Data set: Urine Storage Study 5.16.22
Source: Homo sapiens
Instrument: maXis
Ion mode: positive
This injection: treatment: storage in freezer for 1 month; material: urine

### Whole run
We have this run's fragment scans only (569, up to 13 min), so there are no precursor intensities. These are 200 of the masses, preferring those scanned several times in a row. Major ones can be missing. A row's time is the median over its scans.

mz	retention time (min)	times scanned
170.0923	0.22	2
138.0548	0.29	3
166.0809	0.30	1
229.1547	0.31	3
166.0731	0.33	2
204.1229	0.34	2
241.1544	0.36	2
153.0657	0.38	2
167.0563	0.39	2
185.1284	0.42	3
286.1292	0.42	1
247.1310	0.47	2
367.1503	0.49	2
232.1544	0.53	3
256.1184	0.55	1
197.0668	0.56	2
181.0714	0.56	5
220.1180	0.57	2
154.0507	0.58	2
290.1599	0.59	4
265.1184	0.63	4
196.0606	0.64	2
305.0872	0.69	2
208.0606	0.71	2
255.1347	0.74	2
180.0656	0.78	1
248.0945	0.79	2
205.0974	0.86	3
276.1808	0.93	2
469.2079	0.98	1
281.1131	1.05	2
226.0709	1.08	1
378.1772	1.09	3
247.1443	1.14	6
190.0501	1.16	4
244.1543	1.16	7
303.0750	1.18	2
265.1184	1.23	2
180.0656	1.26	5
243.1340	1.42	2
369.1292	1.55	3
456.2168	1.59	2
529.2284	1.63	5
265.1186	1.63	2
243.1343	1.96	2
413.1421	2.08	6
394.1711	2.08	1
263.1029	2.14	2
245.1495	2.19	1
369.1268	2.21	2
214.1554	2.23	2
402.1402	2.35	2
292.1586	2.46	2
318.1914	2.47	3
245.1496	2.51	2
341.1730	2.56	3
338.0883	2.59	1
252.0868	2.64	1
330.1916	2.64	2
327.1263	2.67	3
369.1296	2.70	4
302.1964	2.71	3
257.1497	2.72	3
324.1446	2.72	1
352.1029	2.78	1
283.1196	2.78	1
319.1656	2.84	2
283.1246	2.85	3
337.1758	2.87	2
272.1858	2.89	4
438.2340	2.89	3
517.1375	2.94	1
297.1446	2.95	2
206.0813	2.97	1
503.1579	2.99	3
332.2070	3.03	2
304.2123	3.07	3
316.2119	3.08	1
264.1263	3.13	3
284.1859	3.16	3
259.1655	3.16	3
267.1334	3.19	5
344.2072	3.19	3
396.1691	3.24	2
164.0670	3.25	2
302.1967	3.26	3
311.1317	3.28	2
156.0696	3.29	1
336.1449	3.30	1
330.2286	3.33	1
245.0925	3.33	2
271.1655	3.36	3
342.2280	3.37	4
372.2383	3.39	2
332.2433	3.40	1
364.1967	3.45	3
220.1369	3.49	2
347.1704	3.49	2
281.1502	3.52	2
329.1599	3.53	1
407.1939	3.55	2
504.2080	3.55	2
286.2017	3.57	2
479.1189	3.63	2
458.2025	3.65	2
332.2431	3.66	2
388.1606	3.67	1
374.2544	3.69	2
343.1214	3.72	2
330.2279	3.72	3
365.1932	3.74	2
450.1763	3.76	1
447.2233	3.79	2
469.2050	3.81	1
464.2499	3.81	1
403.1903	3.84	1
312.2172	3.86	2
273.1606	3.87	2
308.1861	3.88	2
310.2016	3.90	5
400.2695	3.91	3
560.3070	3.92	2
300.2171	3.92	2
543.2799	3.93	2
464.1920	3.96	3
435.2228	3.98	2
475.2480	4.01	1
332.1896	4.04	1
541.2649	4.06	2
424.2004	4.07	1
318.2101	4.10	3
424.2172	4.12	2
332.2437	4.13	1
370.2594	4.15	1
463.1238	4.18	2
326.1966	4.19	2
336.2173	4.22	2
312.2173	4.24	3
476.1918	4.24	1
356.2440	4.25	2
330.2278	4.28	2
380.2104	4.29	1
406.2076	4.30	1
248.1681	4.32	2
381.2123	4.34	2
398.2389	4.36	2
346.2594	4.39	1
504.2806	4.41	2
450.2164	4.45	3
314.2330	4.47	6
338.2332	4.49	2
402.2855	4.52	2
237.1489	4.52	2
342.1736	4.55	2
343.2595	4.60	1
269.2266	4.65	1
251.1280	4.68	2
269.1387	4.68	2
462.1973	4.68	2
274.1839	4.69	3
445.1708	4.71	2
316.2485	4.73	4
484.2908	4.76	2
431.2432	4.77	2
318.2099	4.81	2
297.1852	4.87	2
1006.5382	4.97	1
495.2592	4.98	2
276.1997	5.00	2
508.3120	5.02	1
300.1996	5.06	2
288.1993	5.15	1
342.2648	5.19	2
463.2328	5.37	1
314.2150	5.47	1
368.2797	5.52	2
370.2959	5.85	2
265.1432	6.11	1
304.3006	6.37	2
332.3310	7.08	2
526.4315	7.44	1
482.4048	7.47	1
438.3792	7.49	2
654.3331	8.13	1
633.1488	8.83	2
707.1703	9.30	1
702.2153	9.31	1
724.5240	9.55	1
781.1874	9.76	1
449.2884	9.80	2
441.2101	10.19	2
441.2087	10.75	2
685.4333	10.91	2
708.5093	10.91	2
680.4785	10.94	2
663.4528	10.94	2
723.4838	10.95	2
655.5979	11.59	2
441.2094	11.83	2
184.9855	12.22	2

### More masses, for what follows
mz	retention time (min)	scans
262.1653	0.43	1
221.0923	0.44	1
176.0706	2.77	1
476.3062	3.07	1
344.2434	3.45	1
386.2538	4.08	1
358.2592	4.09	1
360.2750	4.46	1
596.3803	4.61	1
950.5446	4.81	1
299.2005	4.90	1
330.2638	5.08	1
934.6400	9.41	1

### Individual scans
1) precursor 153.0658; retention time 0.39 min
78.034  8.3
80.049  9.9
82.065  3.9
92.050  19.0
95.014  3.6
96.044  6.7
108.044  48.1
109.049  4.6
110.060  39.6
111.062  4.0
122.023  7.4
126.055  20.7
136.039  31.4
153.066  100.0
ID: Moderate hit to N1-Methyl-2-pyridone-5-carboxamide, Cn1cc(C(=N)O)ccc1=O; C7H8N2O2 as [M+H]+. The formula is firmer than the structure. Class: Pyridines and derivatives.
Annotated peaks: 136.039: C7H6NO2+ loss of NH3; 122.023: C6H4NO2+ loss of CH5N; 110.060: C6H8NO+ loss of HNCO; 108.044: C6H6NO+ loss of CH3NO; 92.050: C6H6N+ loss of CH3NO2; 82.065: C5H8N+ loss of C2HNO2; 80.049: C5H6N+ loss of C2H3NO2; 78.034: C5H4N+ loss of C2H5NO2

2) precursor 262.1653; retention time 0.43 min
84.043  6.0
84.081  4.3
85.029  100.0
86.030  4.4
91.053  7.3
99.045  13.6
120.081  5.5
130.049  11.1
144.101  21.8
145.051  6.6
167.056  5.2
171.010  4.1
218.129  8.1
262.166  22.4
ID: acylcarnitine; CAR 5:0;O; C12H23NO5; [M+H]+.
Annotated peaks: 262.166: precursor; 144.101: C7H14NO2+; 130.049: C5H8NO3+; 120.081: C8H10N+; 91.053: C7H7+; 85.029: C4H5O2+; 84.081: C5H10N+

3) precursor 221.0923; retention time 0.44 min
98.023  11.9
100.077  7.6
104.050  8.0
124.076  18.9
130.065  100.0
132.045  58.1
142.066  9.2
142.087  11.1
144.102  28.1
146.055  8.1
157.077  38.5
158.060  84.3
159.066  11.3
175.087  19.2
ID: [M+H]+ of C11H12N2O3; best candidate, uncertain: Oxindolylalanine, NC(CC1C(=O)Nc2ccccc21)C(=O)O.
Candidates for C11H12N2O3 [M+H]+, with the chance of each: Oxindolylalanine, NC(CC1C(=O)Nc2ccccc21)C(=O)O, p=0.52; 2-amino-3-(3-hydroxyindol-3-yl)propanoic acid, NC(CC1(O)C=Nc2ccccc21)C(=O)O, p=0.03; NC1CC2(O)C(O)c3ccccc3N2C1=O (in silico), p=0.03; not listed, p=0.42
Annotated peaks: 175.087: C10H11N2O+ loss of CH2O2; 158.060: C10H8NO+ loss of CH5NO2; 132.045: C8H6NO+ loss of C3H7NO2; 130.065: C9H8N+ loss of C2H5NO3; 124.076: C7H10NO+ loss of C4H3NO2; 104.050: C7H6N+; 100.077: C5H10NO+; 98.023: C4H4NO2+

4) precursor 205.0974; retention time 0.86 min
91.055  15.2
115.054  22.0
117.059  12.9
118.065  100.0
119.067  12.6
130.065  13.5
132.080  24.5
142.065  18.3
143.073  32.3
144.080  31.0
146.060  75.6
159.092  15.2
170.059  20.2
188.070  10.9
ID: Level 2: Tryptophan | C11H12N2O2 | [M+H]+ | NC(Cc1c[nH]c2ccccc12)C(=O)O. Belongs to Organoheterocyclic compounds / Indoles and derivatives.
Annotated peaks: 188.070: C11H10NO2+ loss of NH3; 170.059: C11H8NO+ loss of H2O + NH3; 159.092: C10H11N2+ tryptophan immonium; 146.060: C9H8NO+ loss of C2H5NO; 144.080: C10H10N+ loss of CH3NO2; 143.073: C10H9N+•; 142.065: C10H8N+ loss of CH5NO2; 132.080: C9H10N+ loss of C2H3NO2; 130.065: C9H8N+ indolylmethyl (quinolinium); 118.065: C8H8N+ loss of C3H5NO2; 115.054: C9H7+ loss of C2H6N2O2; 91.055: C7H7+

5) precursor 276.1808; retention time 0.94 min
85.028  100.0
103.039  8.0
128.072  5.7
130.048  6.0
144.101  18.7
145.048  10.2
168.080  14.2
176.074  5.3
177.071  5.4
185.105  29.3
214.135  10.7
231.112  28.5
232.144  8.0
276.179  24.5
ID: Lipid: CAR 6:0;O (C13H25NO5, [M+H]+). Only the carbons, unsaturation and extra oxygens of the chain are known.
Annotated peaks: 276.179: precursor; 103.039: C4H7O3+; 85.028: C4H5O2+

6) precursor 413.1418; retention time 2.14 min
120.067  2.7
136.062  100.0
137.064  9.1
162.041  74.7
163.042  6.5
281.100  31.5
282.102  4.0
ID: Level 2: N6-Threonylcarbamoyladenosine | C15H20N6O8 | [M+H]+ | CC(O)C(NC(=O)Nc1ncnc2c1ncn2C1OC(CO)C(O)C1O)C(=O)O. Belongs to Purine nucleosides.
Annotated peaks: 281.100: C10H13N6O4+; 162.041: C6H4N5O+; 136.062: C5H6N5+ protonated adenine

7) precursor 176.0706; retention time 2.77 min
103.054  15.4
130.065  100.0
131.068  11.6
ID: Likely Indole-3-acetic acid, O=C(O)Cc1c[nH]c2ccccc12 (C10H9NO2, [M+H]+). Class: Indoles and derivatives.
Candidates for C10H9NO2 [M+H]+, with the chance of each: Indole-3-acetic acid, O=C(O)Cc1c[nH]c2ccccc12, p=0.71; not listed, p=0.29
Annotated peaks: 130.065: C9H8N+ indolylmethyl (quinolinium); 103.054: C8H7+ loss of C2H3NO2

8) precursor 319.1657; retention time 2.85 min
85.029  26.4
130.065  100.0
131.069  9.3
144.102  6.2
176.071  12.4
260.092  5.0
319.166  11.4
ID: [M+H]+ of C17H22N2O4; best candidate, uncertain: C[N+](C)(C)CC(CC(=O)[O-])OC(=O)Cc1c[nH]c2ccccc12. Class: Indoles and derivatives.
Candidates for C17H22N2O4 [M+H]+, with the chance of each: C[N+](C)(C)CC(CC(=O)[O-])OC(=O)Cc1c[nH]c2ccccc12, p=0.64; not listed, p=0.36
Annotated peaks: 319.166: precursor; 260.092: C14H14NO4+ loss of C3H9N; 176.071: C10H10NO2+; 144.102: C7H14NO2+; 130.065: C9H8N+; 85.029: C4H5O2+

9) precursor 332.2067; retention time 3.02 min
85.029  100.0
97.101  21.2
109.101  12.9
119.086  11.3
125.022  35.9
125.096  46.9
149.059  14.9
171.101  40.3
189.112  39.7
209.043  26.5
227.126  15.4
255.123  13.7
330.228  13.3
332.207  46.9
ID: [M+H]+ of CAR 9:1;O2, C16H29NO6 (rule-based lipid annotation).
Annotated peaks: 332.207: precursor; 255.123: C13H19O5+; 189.112: C9H17O4+; 171.101: C9H15O3+; 149.059: C9H9O2+; 125.096: C8H13O+; 119.086: C9H11+; 109.101: C8H13+; 97.101: C7H13+; 85.029: C4H5O2+

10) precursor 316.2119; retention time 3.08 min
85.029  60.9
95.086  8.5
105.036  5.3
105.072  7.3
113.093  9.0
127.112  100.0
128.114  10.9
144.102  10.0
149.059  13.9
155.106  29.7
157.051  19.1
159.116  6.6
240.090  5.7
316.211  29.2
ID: acylcarnitine; CAR 9:1;O; C16H29NO5; [M+H]+.
Annotated peaks: 316.211: precursor; 159.116: C12H15+; 155.106: C9H15O2+; 149.059: C9H9O2+; 144.102: C7H14NO2+; 127.112: C8H15O+; 95.086: C7H11+; 85.029: C4H5O2+

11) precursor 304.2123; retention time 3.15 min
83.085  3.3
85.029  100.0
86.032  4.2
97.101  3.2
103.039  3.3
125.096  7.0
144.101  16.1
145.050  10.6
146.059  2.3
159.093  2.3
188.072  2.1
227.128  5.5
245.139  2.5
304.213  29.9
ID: [M+H]+ of CAR 8:0;O, C15H29NO5 (rule-based lipid annotation). The places of the oxygens and of any double bond are not determined.
Annotated peaks: 304.213: precursor; 227.128: C12H19O4+; 145.050: C6H9O4+; 144.101: C7H14NO2+; 125.096: C8H13O+; 85.029: C4H5O2+

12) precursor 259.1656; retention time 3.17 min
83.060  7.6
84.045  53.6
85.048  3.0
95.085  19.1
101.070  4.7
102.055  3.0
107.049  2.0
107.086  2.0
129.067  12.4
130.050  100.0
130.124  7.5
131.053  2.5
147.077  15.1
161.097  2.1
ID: [M+H]+ of C12H22N2O4; a weak lead is 4-methylhexanoylglutamine, CCC(C)CCC(=O)NC(CCC(N)=O)C(=O)O or something close to it. Class: Carboxylic acids and derivatives.
Annotated peaks: 147.077: C5H11N2O3+; 130.050: C5H8NO3+; 129.067: C5H9N2O2+; 101.070: C4H9N2O+; 95.085: C7H11+; 84.045: C4H6NO+; 83.060: C4H7N2+

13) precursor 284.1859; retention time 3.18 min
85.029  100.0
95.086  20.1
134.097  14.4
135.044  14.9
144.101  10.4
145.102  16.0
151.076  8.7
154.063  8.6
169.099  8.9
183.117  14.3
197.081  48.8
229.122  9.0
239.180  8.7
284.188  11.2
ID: CAR 8:2, C15H25NO4, [M+H]+; acylcarnitine by its class-specific fragments.
Annotated peaks: 284.188: precursor; 197.081: C10H13O4+ loss of C5H13N; 183.117: C14H15+; 151.076: C9H11O2+; 145.102: C11H13+; 144.101: C7H14NO2+; 135.044: C8H7O2+; 134.097: C9H12N+; 95.086: C7H11+; 85.029: C4H5O2+

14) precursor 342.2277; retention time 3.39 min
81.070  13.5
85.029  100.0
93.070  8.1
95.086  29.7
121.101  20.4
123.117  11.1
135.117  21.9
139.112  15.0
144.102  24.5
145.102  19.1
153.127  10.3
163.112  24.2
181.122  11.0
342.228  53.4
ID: Fragments are those of a acylcarnitine. Mass fits CAR 11:2;O, C18H31NO5, as [M+H]+.
Annotated peaks: 342.228: precursor; 181.122: C11H17O2+; 163.112: C11H15O+; 153.127: C10H17O+; 145.102: C11H13+; 144.102: C7H14NO2+; 139.112: C9H15O+; 135.117: C10H15+; 123.117: C9H15+; 121.101: C9H13+; 95.086: C7H11+; 93.070: C7H9+; 85.029: C4H5O2+; 81.070: C6H9+

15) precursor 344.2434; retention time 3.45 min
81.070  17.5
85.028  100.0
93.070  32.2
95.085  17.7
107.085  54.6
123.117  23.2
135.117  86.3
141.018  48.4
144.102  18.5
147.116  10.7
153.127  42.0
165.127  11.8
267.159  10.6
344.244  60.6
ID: [M+H]+ of CAR 11:1;O, C18H33NO5 (rule-based lipid annotation). Only the carbons, unsaturation and extra oxygens of the chain are known.
Annotated peaks: 344.244: precursor; 267.159: C15H23O4+; 165.127: C11H17O+; 153.127: C10H17O+; 147.116: C11H15+; 144.102: C7H14NO2+; 141.018: C6H5O4+; 135.117: C10H15+; 123.117: C9H15+; 107.085: C8H11+; 95.085: C7H11+; 93.070: C7H9+; 85.028: C4H5O2+; 81.070: C6H9+

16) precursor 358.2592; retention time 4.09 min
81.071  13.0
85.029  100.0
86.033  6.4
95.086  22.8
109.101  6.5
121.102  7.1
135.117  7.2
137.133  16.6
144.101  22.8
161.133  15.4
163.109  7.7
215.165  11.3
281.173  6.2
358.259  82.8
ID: CAR 12:1;O, C19H35NO5, [M+H]+; acylcarnitine by its class-specific fragments.
Annotated peaks: 358.259: precursor; 161.133: C12H17+; 137.133: C10H17+; 135.117: C10H15+; 121.102: C9H13+; 109.101: C8H13+; 95.086: C7H11+; 85.029: C4H5O2+; 81.071: C6H9+

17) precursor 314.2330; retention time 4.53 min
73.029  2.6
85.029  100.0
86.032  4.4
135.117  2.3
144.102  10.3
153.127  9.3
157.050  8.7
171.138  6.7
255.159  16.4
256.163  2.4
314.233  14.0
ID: acylcarnitine; CAR 10:1; C17H31NO4; [M+H]+.
Annotated peaks: 314.233: precursor; 255.159: C14H23O4+ loss of C3H9N; 171.138: C10H19O2+; 157.050: C7H9O4+; 153.127: C10H17O+; 144.102: C7H14NO2+; 85.029: C4H5O2+

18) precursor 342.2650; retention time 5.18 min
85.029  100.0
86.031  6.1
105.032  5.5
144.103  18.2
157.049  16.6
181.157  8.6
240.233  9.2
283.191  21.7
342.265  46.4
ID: Level 3: CAR 12:1 | C19H35NO4 | [M+H]+.
Annotated peaks: 342.265: precursor; 283.191: C16H27O4+ loss of C3H9N; 240.233: C15H30NO+; 157.049: C7H9O4+; 144.103: C7H14NO2+; 85.029: C4H5O2+

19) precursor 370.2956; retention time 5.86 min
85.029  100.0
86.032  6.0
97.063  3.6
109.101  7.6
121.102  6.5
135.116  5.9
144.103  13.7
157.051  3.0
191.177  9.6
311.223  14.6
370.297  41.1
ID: acylcarnitine; CAR 14:1; C21H39NO4; [M+H]+.
Annotated peaks: 370.297: precursor; 135.116: C10H15+; 121.102: C9H13+; 109.101: C8H13+; 85.029: C4H5O2+

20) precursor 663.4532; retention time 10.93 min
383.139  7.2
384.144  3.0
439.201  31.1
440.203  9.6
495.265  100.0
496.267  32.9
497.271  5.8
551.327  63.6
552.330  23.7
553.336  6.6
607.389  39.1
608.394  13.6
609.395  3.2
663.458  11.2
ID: Level 2: Tris(2,4-di-tert-butylphenyl)phosphate | C42H63O4P | [M+H]+ | CC(C)(C)c1ccc(OP(=O)(Oc2ccc(C(C)(C)C)cc2C(C)(C)C)Oc2ccc(C(C)(C)C)cc2C(C)(C)C)c(C(C)(C)C)c1. Compound class: Organic acids and derivatives > Organic phosphoric acids and derivatives.
Annotated peaks: 663.458: precursor; 551.327: C34H48O4P+; 495.265: C30H40O4P+

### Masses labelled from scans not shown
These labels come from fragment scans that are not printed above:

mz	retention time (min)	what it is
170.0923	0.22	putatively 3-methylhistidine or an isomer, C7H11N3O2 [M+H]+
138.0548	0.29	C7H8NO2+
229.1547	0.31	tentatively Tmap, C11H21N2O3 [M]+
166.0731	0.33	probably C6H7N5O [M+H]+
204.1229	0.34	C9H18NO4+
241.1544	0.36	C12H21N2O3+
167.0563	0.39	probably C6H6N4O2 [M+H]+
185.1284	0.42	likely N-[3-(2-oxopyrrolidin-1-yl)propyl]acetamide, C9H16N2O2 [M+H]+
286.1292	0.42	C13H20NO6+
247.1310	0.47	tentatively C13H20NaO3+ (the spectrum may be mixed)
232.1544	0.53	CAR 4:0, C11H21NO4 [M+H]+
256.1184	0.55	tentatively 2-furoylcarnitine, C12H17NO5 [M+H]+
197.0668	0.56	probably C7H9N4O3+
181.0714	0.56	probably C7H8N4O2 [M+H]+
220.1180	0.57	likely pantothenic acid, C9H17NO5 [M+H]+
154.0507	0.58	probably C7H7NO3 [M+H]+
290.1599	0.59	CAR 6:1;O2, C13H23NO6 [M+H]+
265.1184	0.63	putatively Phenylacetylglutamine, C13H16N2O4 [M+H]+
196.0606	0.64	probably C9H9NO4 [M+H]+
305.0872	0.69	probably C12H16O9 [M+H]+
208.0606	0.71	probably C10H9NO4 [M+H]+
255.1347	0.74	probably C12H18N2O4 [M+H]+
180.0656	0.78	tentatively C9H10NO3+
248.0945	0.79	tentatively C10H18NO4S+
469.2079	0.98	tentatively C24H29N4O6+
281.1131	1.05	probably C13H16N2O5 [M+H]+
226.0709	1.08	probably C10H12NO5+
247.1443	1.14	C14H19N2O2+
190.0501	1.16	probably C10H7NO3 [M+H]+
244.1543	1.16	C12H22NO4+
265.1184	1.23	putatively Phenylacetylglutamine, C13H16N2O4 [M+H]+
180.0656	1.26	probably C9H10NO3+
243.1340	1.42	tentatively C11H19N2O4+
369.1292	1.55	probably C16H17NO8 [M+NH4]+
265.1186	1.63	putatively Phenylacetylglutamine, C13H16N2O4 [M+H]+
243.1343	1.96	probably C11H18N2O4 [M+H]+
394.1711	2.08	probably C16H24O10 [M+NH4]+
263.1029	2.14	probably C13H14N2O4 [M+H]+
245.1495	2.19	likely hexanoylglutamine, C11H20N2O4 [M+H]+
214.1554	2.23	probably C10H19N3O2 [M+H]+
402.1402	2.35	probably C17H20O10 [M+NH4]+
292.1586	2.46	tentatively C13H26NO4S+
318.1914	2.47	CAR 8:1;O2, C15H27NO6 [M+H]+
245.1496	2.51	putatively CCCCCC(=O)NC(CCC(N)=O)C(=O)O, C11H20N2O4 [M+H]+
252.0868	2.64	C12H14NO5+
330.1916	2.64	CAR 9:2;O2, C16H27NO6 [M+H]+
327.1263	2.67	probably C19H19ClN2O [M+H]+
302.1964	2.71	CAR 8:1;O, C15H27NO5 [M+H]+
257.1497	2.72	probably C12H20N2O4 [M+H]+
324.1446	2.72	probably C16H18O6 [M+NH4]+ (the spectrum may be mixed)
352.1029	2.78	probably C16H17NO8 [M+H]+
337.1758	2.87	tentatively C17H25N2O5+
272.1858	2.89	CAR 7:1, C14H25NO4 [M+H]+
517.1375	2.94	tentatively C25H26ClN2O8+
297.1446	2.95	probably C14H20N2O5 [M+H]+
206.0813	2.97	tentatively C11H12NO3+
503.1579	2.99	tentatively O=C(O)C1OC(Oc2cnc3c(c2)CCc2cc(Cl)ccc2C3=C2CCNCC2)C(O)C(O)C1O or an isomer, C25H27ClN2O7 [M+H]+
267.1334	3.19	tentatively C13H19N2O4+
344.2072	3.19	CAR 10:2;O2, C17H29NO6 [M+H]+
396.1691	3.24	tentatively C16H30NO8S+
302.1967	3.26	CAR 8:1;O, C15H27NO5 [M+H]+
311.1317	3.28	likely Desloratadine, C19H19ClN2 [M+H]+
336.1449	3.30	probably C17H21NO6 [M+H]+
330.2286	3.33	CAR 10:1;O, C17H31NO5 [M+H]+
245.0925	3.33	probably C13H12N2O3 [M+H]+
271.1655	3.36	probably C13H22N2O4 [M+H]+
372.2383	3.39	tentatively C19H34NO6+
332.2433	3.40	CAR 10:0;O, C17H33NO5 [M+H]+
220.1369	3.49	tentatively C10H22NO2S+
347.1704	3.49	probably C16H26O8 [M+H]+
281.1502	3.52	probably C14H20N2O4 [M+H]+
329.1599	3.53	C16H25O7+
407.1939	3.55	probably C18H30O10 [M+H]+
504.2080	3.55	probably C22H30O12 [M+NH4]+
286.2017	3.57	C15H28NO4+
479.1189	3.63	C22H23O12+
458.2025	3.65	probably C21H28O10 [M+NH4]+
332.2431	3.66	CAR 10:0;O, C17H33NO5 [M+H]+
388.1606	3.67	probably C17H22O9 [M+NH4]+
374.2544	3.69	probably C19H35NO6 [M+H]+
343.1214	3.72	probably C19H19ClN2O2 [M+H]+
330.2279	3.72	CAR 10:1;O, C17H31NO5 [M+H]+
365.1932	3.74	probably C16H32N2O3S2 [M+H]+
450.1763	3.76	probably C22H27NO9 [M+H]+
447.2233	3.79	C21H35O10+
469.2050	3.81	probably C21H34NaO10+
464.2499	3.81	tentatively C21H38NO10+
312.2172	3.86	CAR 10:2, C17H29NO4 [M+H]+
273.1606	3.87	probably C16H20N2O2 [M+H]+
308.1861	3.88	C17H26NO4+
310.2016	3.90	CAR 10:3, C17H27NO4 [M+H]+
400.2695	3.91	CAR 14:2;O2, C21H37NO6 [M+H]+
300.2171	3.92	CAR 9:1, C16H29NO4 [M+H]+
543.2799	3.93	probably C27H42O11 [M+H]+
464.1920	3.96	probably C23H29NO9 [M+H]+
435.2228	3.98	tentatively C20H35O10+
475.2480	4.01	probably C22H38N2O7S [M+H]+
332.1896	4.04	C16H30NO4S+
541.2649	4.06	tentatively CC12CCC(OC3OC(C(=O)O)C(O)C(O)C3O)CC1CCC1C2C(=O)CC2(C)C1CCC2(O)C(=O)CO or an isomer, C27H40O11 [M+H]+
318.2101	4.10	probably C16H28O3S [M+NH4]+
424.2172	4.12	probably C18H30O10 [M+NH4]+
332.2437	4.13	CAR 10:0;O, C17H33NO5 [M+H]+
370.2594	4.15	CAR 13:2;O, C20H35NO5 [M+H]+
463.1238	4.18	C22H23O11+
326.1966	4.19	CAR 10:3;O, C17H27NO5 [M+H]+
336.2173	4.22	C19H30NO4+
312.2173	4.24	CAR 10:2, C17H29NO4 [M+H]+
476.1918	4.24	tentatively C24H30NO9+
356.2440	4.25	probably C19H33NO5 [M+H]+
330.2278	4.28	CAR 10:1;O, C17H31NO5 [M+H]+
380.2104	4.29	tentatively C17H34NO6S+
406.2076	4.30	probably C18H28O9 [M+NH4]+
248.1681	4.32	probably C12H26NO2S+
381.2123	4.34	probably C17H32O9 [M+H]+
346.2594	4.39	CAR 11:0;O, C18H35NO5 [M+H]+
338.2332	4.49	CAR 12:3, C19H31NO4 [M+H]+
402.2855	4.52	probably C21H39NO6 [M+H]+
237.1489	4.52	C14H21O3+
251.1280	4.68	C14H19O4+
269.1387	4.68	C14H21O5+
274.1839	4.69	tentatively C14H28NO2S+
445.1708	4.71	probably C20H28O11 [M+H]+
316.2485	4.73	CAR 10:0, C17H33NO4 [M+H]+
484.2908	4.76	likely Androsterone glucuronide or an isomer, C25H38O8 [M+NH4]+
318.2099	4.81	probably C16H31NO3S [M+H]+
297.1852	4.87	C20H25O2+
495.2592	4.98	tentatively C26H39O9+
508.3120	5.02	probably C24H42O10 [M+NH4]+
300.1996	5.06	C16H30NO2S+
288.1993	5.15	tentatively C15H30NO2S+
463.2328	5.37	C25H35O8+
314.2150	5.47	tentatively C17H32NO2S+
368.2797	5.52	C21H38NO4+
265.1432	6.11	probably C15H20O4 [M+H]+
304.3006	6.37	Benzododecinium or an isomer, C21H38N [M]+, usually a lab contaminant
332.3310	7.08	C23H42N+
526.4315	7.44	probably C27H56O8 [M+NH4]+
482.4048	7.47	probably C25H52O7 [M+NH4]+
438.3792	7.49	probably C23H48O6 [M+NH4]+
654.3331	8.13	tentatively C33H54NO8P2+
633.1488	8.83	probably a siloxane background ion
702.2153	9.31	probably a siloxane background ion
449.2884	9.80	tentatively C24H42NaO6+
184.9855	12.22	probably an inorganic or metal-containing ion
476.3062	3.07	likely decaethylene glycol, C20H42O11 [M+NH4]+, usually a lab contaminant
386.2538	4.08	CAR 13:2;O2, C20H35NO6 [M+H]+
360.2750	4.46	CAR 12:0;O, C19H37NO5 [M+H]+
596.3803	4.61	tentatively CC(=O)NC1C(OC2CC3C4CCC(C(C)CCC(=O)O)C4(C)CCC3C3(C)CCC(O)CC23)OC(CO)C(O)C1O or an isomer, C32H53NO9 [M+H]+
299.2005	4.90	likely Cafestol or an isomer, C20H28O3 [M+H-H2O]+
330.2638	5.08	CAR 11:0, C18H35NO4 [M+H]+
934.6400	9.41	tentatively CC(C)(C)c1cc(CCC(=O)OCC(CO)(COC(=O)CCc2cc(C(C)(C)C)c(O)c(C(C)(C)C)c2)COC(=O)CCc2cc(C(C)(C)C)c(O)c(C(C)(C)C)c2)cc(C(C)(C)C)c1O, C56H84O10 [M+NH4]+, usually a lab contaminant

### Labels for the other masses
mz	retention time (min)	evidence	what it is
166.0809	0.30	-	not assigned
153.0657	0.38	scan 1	tentatively N1-Methyl-2-pyridone-5-carboxamide or an isomer, C7H8N2O2 [M+H]+
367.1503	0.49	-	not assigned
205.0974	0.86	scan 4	putatively Tryptophan, C11H12N2O2 [M+H]+
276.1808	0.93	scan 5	CAR 6:0;O, C13H25NO5 [M+H]+
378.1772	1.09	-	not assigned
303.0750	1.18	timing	probably [M+K]+ of the molecule that gives 265.1184 (putatively Phenylacetylglutamine)
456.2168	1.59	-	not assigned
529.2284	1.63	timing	probably [2M+H]+ of the molecule that gives 265.1186 (putatively Phenylacetylglutamine)
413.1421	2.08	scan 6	putatively N6-Threonylcarbamoyladenosine, C15H20N6O8 [M+H]+
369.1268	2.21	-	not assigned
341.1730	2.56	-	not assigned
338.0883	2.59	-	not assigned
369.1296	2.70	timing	probably [M+NH4]+ of the molecule that gives 352.1029 (C16H17NO8)
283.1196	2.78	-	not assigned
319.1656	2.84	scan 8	tentatively C[N+](C)(C)CC(CC(=O)[O-])OC(=O)Cc1c[nH]c2ccccc12, C17H22N2O4 [M+H]+
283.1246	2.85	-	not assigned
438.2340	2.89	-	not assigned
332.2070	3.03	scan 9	CAR 9:1;O2, C16H29NO6 [M+H]+
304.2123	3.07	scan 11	CAR 8:0;O, C15H29NO5 [M+H]+
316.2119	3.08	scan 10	CAR 9:1;O, C16H29NO5 [M+H]+
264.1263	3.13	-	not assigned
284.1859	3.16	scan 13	CAR 8:2, C15H25NO4 [M+H]+
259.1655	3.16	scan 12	tentatively 4-methylhexanoylglutamine or an isomer, C12H22N2O4 [M+H]+
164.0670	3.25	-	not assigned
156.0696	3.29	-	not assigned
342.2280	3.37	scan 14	CAR 11:2;O, C18H31NO5 [M+H]+
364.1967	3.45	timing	probably [M+NH4]+ of the molecule that gives 347.1704 (C16H26O8)
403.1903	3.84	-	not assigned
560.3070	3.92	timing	probably [M+NH4]+ of the molecule that gives 543.2799 (C27H42O11)
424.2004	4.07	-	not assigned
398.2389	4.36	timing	probably [M+NH4]+ of the molecule that gives 381.2123 (C17H32O9)
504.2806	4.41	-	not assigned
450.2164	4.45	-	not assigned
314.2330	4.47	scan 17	CAR 10:1, C17H31NO4 [M+H]+
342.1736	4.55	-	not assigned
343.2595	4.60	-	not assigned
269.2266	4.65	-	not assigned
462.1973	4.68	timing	probably [M+NH4]+ of the molecule that gives 445.1708 (C20H28O11)
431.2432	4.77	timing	probably [M+H-2H2O]+ of the molecule that gives 484.2908 (likely Androsterone glucuronide or an isomer)
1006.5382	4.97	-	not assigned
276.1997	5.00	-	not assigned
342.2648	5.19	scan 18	CAR 12:1, C19H35NO4 [M+H]+
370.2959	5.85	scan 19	CAR 14:1, C21H39NO4 [M+H]+
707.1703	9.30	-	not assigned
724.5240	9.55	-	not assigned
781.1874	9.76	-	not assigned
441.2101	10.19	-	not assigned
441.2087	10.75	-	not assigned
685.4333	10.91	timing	probably [M+Na]+ of the molecule that gives 663.4528 (putatively Tris(2,4-di-tert-butylphenyl)phosphate), usually a lab contaminant
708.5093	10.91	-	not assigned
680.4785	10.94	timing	probably [M+NH4]+ of the molecule that gives 663.4528 (putatively Tris(2,4-di-tert-butylphenyl)phosphate), usually a lab contaminant
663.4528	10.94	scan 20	putatively Tris(2,4-di-tert-butylphenyl)phosphate, C42H63O4P [M+H]+, usually a lab contaminant
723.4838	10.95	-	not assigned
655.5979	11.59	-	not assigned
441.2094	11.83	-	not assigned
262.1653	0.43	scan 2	CAR 5:0;O, C12H23NO5 [M+H]+
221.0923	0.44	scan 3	tentatively Oxindolylalanine, C11H12N2O3 [M+H]+
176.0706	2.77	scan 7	likely Indole-3-acetic acid, C10H9NO2 [M+H]+
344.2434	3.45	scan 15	CAR 11:1;O, C18H33NO5 [M+H]+
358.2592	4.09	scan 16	CAR 12:1;O, C19H35NO5 [M+H]+
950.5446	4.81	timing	probably [2M+NH4]+ of the molecule that gives 484.2908 (likely Androsterone glucuronide or an isomer)

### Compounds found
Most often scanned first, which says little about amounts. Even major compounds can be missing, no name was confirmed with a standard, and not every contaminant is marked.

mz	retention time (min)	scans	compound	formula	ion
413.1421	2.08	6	putatively N6-Threonylcarbamoyladenosine	C15H20N6O8	[M+H]+
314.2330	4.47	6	CAR 10:1	C17H31NO4	[M+H]+
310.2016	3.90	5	CAR 10:3	C17H27NO4	[M+H]+
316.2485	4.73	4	CAR 10:0	C17H33NO4	[M+H]+
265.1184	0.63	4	putatively Phenylacetylglutamine	C13H16N2O4	[M+H]+
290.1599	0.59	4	CAR 6:1;O2	C13H23NO6	[M+H]+
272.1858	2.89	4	CAR 7:1	C14H25NO4	[M+H]+
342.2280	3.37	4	CAR 11:2;O	C18H31NO5	[M+H]+
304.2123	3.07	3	CAR 8:0;O	C15H29NO5	[M+H]+
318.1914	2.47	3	CAR 8:1;O2	C15H27NO6	[M+H]+
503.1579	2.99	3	tentatively O=C(O)C1OC(Oc2cnc3c(c2)CCc2cc(Cl)ccc2C3=C2CCNCC2)C(O)C(O)C1O or an isomer	C25H27ClN2O7	[M+H]+
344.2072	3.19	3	CAR 10:2;O2	C17H29NO6	[M+H]+
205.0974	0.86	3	putatively Tryptophan	C11H12N2O2	[M+H]+
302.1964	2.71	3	CAR 8:1;O	C15H27NO5	[M+H]+
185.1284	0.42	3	likely N-[3-(2-oxopyrrolidin-1-yl)propyl]acetamide	C9H16N2O2	[M+H]+
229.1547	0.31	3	tentatively Tmap	C11H21N2O3	[M]+
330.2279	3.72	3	CAR 10:1;O	C17H31NO5	[M+H]+
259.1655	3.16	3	tentatively 4-methylhexanoylglutamine or an isomer	C12H22N2O4	[M+H]+
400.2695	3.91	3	CAR 14:2;O2	C21H37NO6	[M+H]+
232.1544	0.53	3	CAR 4:0	C11H21NO4	[M+H]+
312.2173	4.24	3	CAR 10:2	C17H29NO4	[M+H]+
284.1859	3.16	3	CAR 8:2	C15H25NO4	[M+H]+
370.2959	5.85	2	CAR 14:1	C21H39NO4	[M+H]+
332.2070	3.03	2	CAR 9:1;O2	C16H29NO6	[M+H]+
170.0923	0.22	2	putatively 3-methylhistidine or an isomer	C7H11N3O2	[M+H]+
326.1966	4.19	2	CAR 10:3;O	C17H27NO5	[M+H]+
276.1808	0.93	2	CAR 6:0;O	C13H25NO5	[M+H]+
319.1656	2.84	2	tentatively C[N+](C)(C)CC(CC(=O)[O-])OC(=O)Cc1c[nH]c2ccccc12	C17H22N2O4	[M+H]+
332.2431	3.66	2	CAR 10:0;O	C17H33NO5	[M+H]+
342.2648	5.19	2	CAR 12:1	C19H35NO4	[M+H]+
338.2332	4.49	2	CAR 12:3	C19H31NO4	[M+H]+
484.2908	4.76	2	likely Androsterone glucuronide or an isomer	C25H38O8	[M+NH4]+
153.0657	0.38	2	tentatively N1-Methyl-2-pyridone-5-carboxamide or an isomer	C7H8N2O2	[M+H]+
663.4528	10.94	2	putatively Tris(2,4-di-tert-butylphenyl)phosphate, usually a lab contaminant	C42H63O4P	[M+H]+
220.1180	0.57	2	likely pantothenic acid	C9H17NO5	[M+H]+
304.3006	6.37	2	Benzododecinium or an isomer, usually a lab contaminant	C21H38N	[M]+
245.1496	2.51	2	putatively CCCCCC(=O)NC(CCC(N)=O)C(=O)O	C11H20N2O4	[M+H]+
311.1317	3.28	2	likely Desloratadine	C19H19ClN2	[M+H]+
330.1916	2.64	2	CAR 9:2;O2	C16H27NO6	[M+H]+
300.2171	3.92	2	CAR 9:1	C16H29NO4	[M+H]+
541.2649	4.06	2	tentatively CC12CCC(OC3OC(C(=O)O)C(O)C(O)C3O)CC1CCC1C2C(=O)CC2(C)C1CCC2(O)C(=O)CO or an isomer	C27H40O11	[M+H]+
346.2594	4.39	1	CAR 11:0;O	C18H35NO5	[M+H]+
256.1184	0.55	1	tentatively 2-furoylcarnitine	C12H17NO5	[M+H]+
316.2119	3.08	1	CAR 9:1;O	C16H29NO5	[M+H]+
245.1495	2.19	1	likely hexanoylglutamine	C11H20N2O4	[M+H]+
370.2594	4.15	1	CAR 13:2;O	C20H35NO5	[M+H]+
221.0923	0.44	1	tentatively Oxindolylalanine	C11H12N2O3	[M+H]+
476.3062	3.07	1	likely decaethylene glycol, usually a lab contaminant	C20H42O11	[M+NH4]+
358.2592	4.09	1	CAR 12:1;O	C19H35NO5	[M+H]+
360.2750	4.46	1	CAR 12:0;O	C19H37NO5	[M+H]+
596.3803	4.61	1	tentatively CC(=O)NC1C(OC2CC3C4CCC(C(C)CCC(=O)O)C4(C)CCC3C3(C)CCC(O)CC23)OC(CO)C(O)C1O or an isomer	C32H53NO9	[M+H]+
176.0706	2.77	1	likely Indole-3-acetic acid	C10H9NO2	[M+H]+
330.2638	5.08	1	CAR 11:0	C18H35NO4	[M+H]+
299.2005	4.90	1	likely Cafestol or an isomer	C20H28O3	[M+H-H2O]+
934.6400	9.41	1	tentatively CC(C)(C)c1cc(CCC(=O)OCC(CO)(COC(=O)CCc2cc(C(C)(C)C)c(O)c(C(C)(C)C)c2)COC(=O)CCc2cc(C(C)(C)C)c(O)c(C(C)(C)C)c2)cc(C(C)(C)C)c1O, usually a lab contaminant	C56H84O10	[M+NH4]+
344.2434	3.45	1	CAR 11:1;O	C18H33NO5	[M+H]+
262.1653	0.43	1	CAR 5:0;O	C12H23NO5	[M+H]+
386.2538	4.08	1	CAR 13:2;O2	C20H35NO6	[M+H]+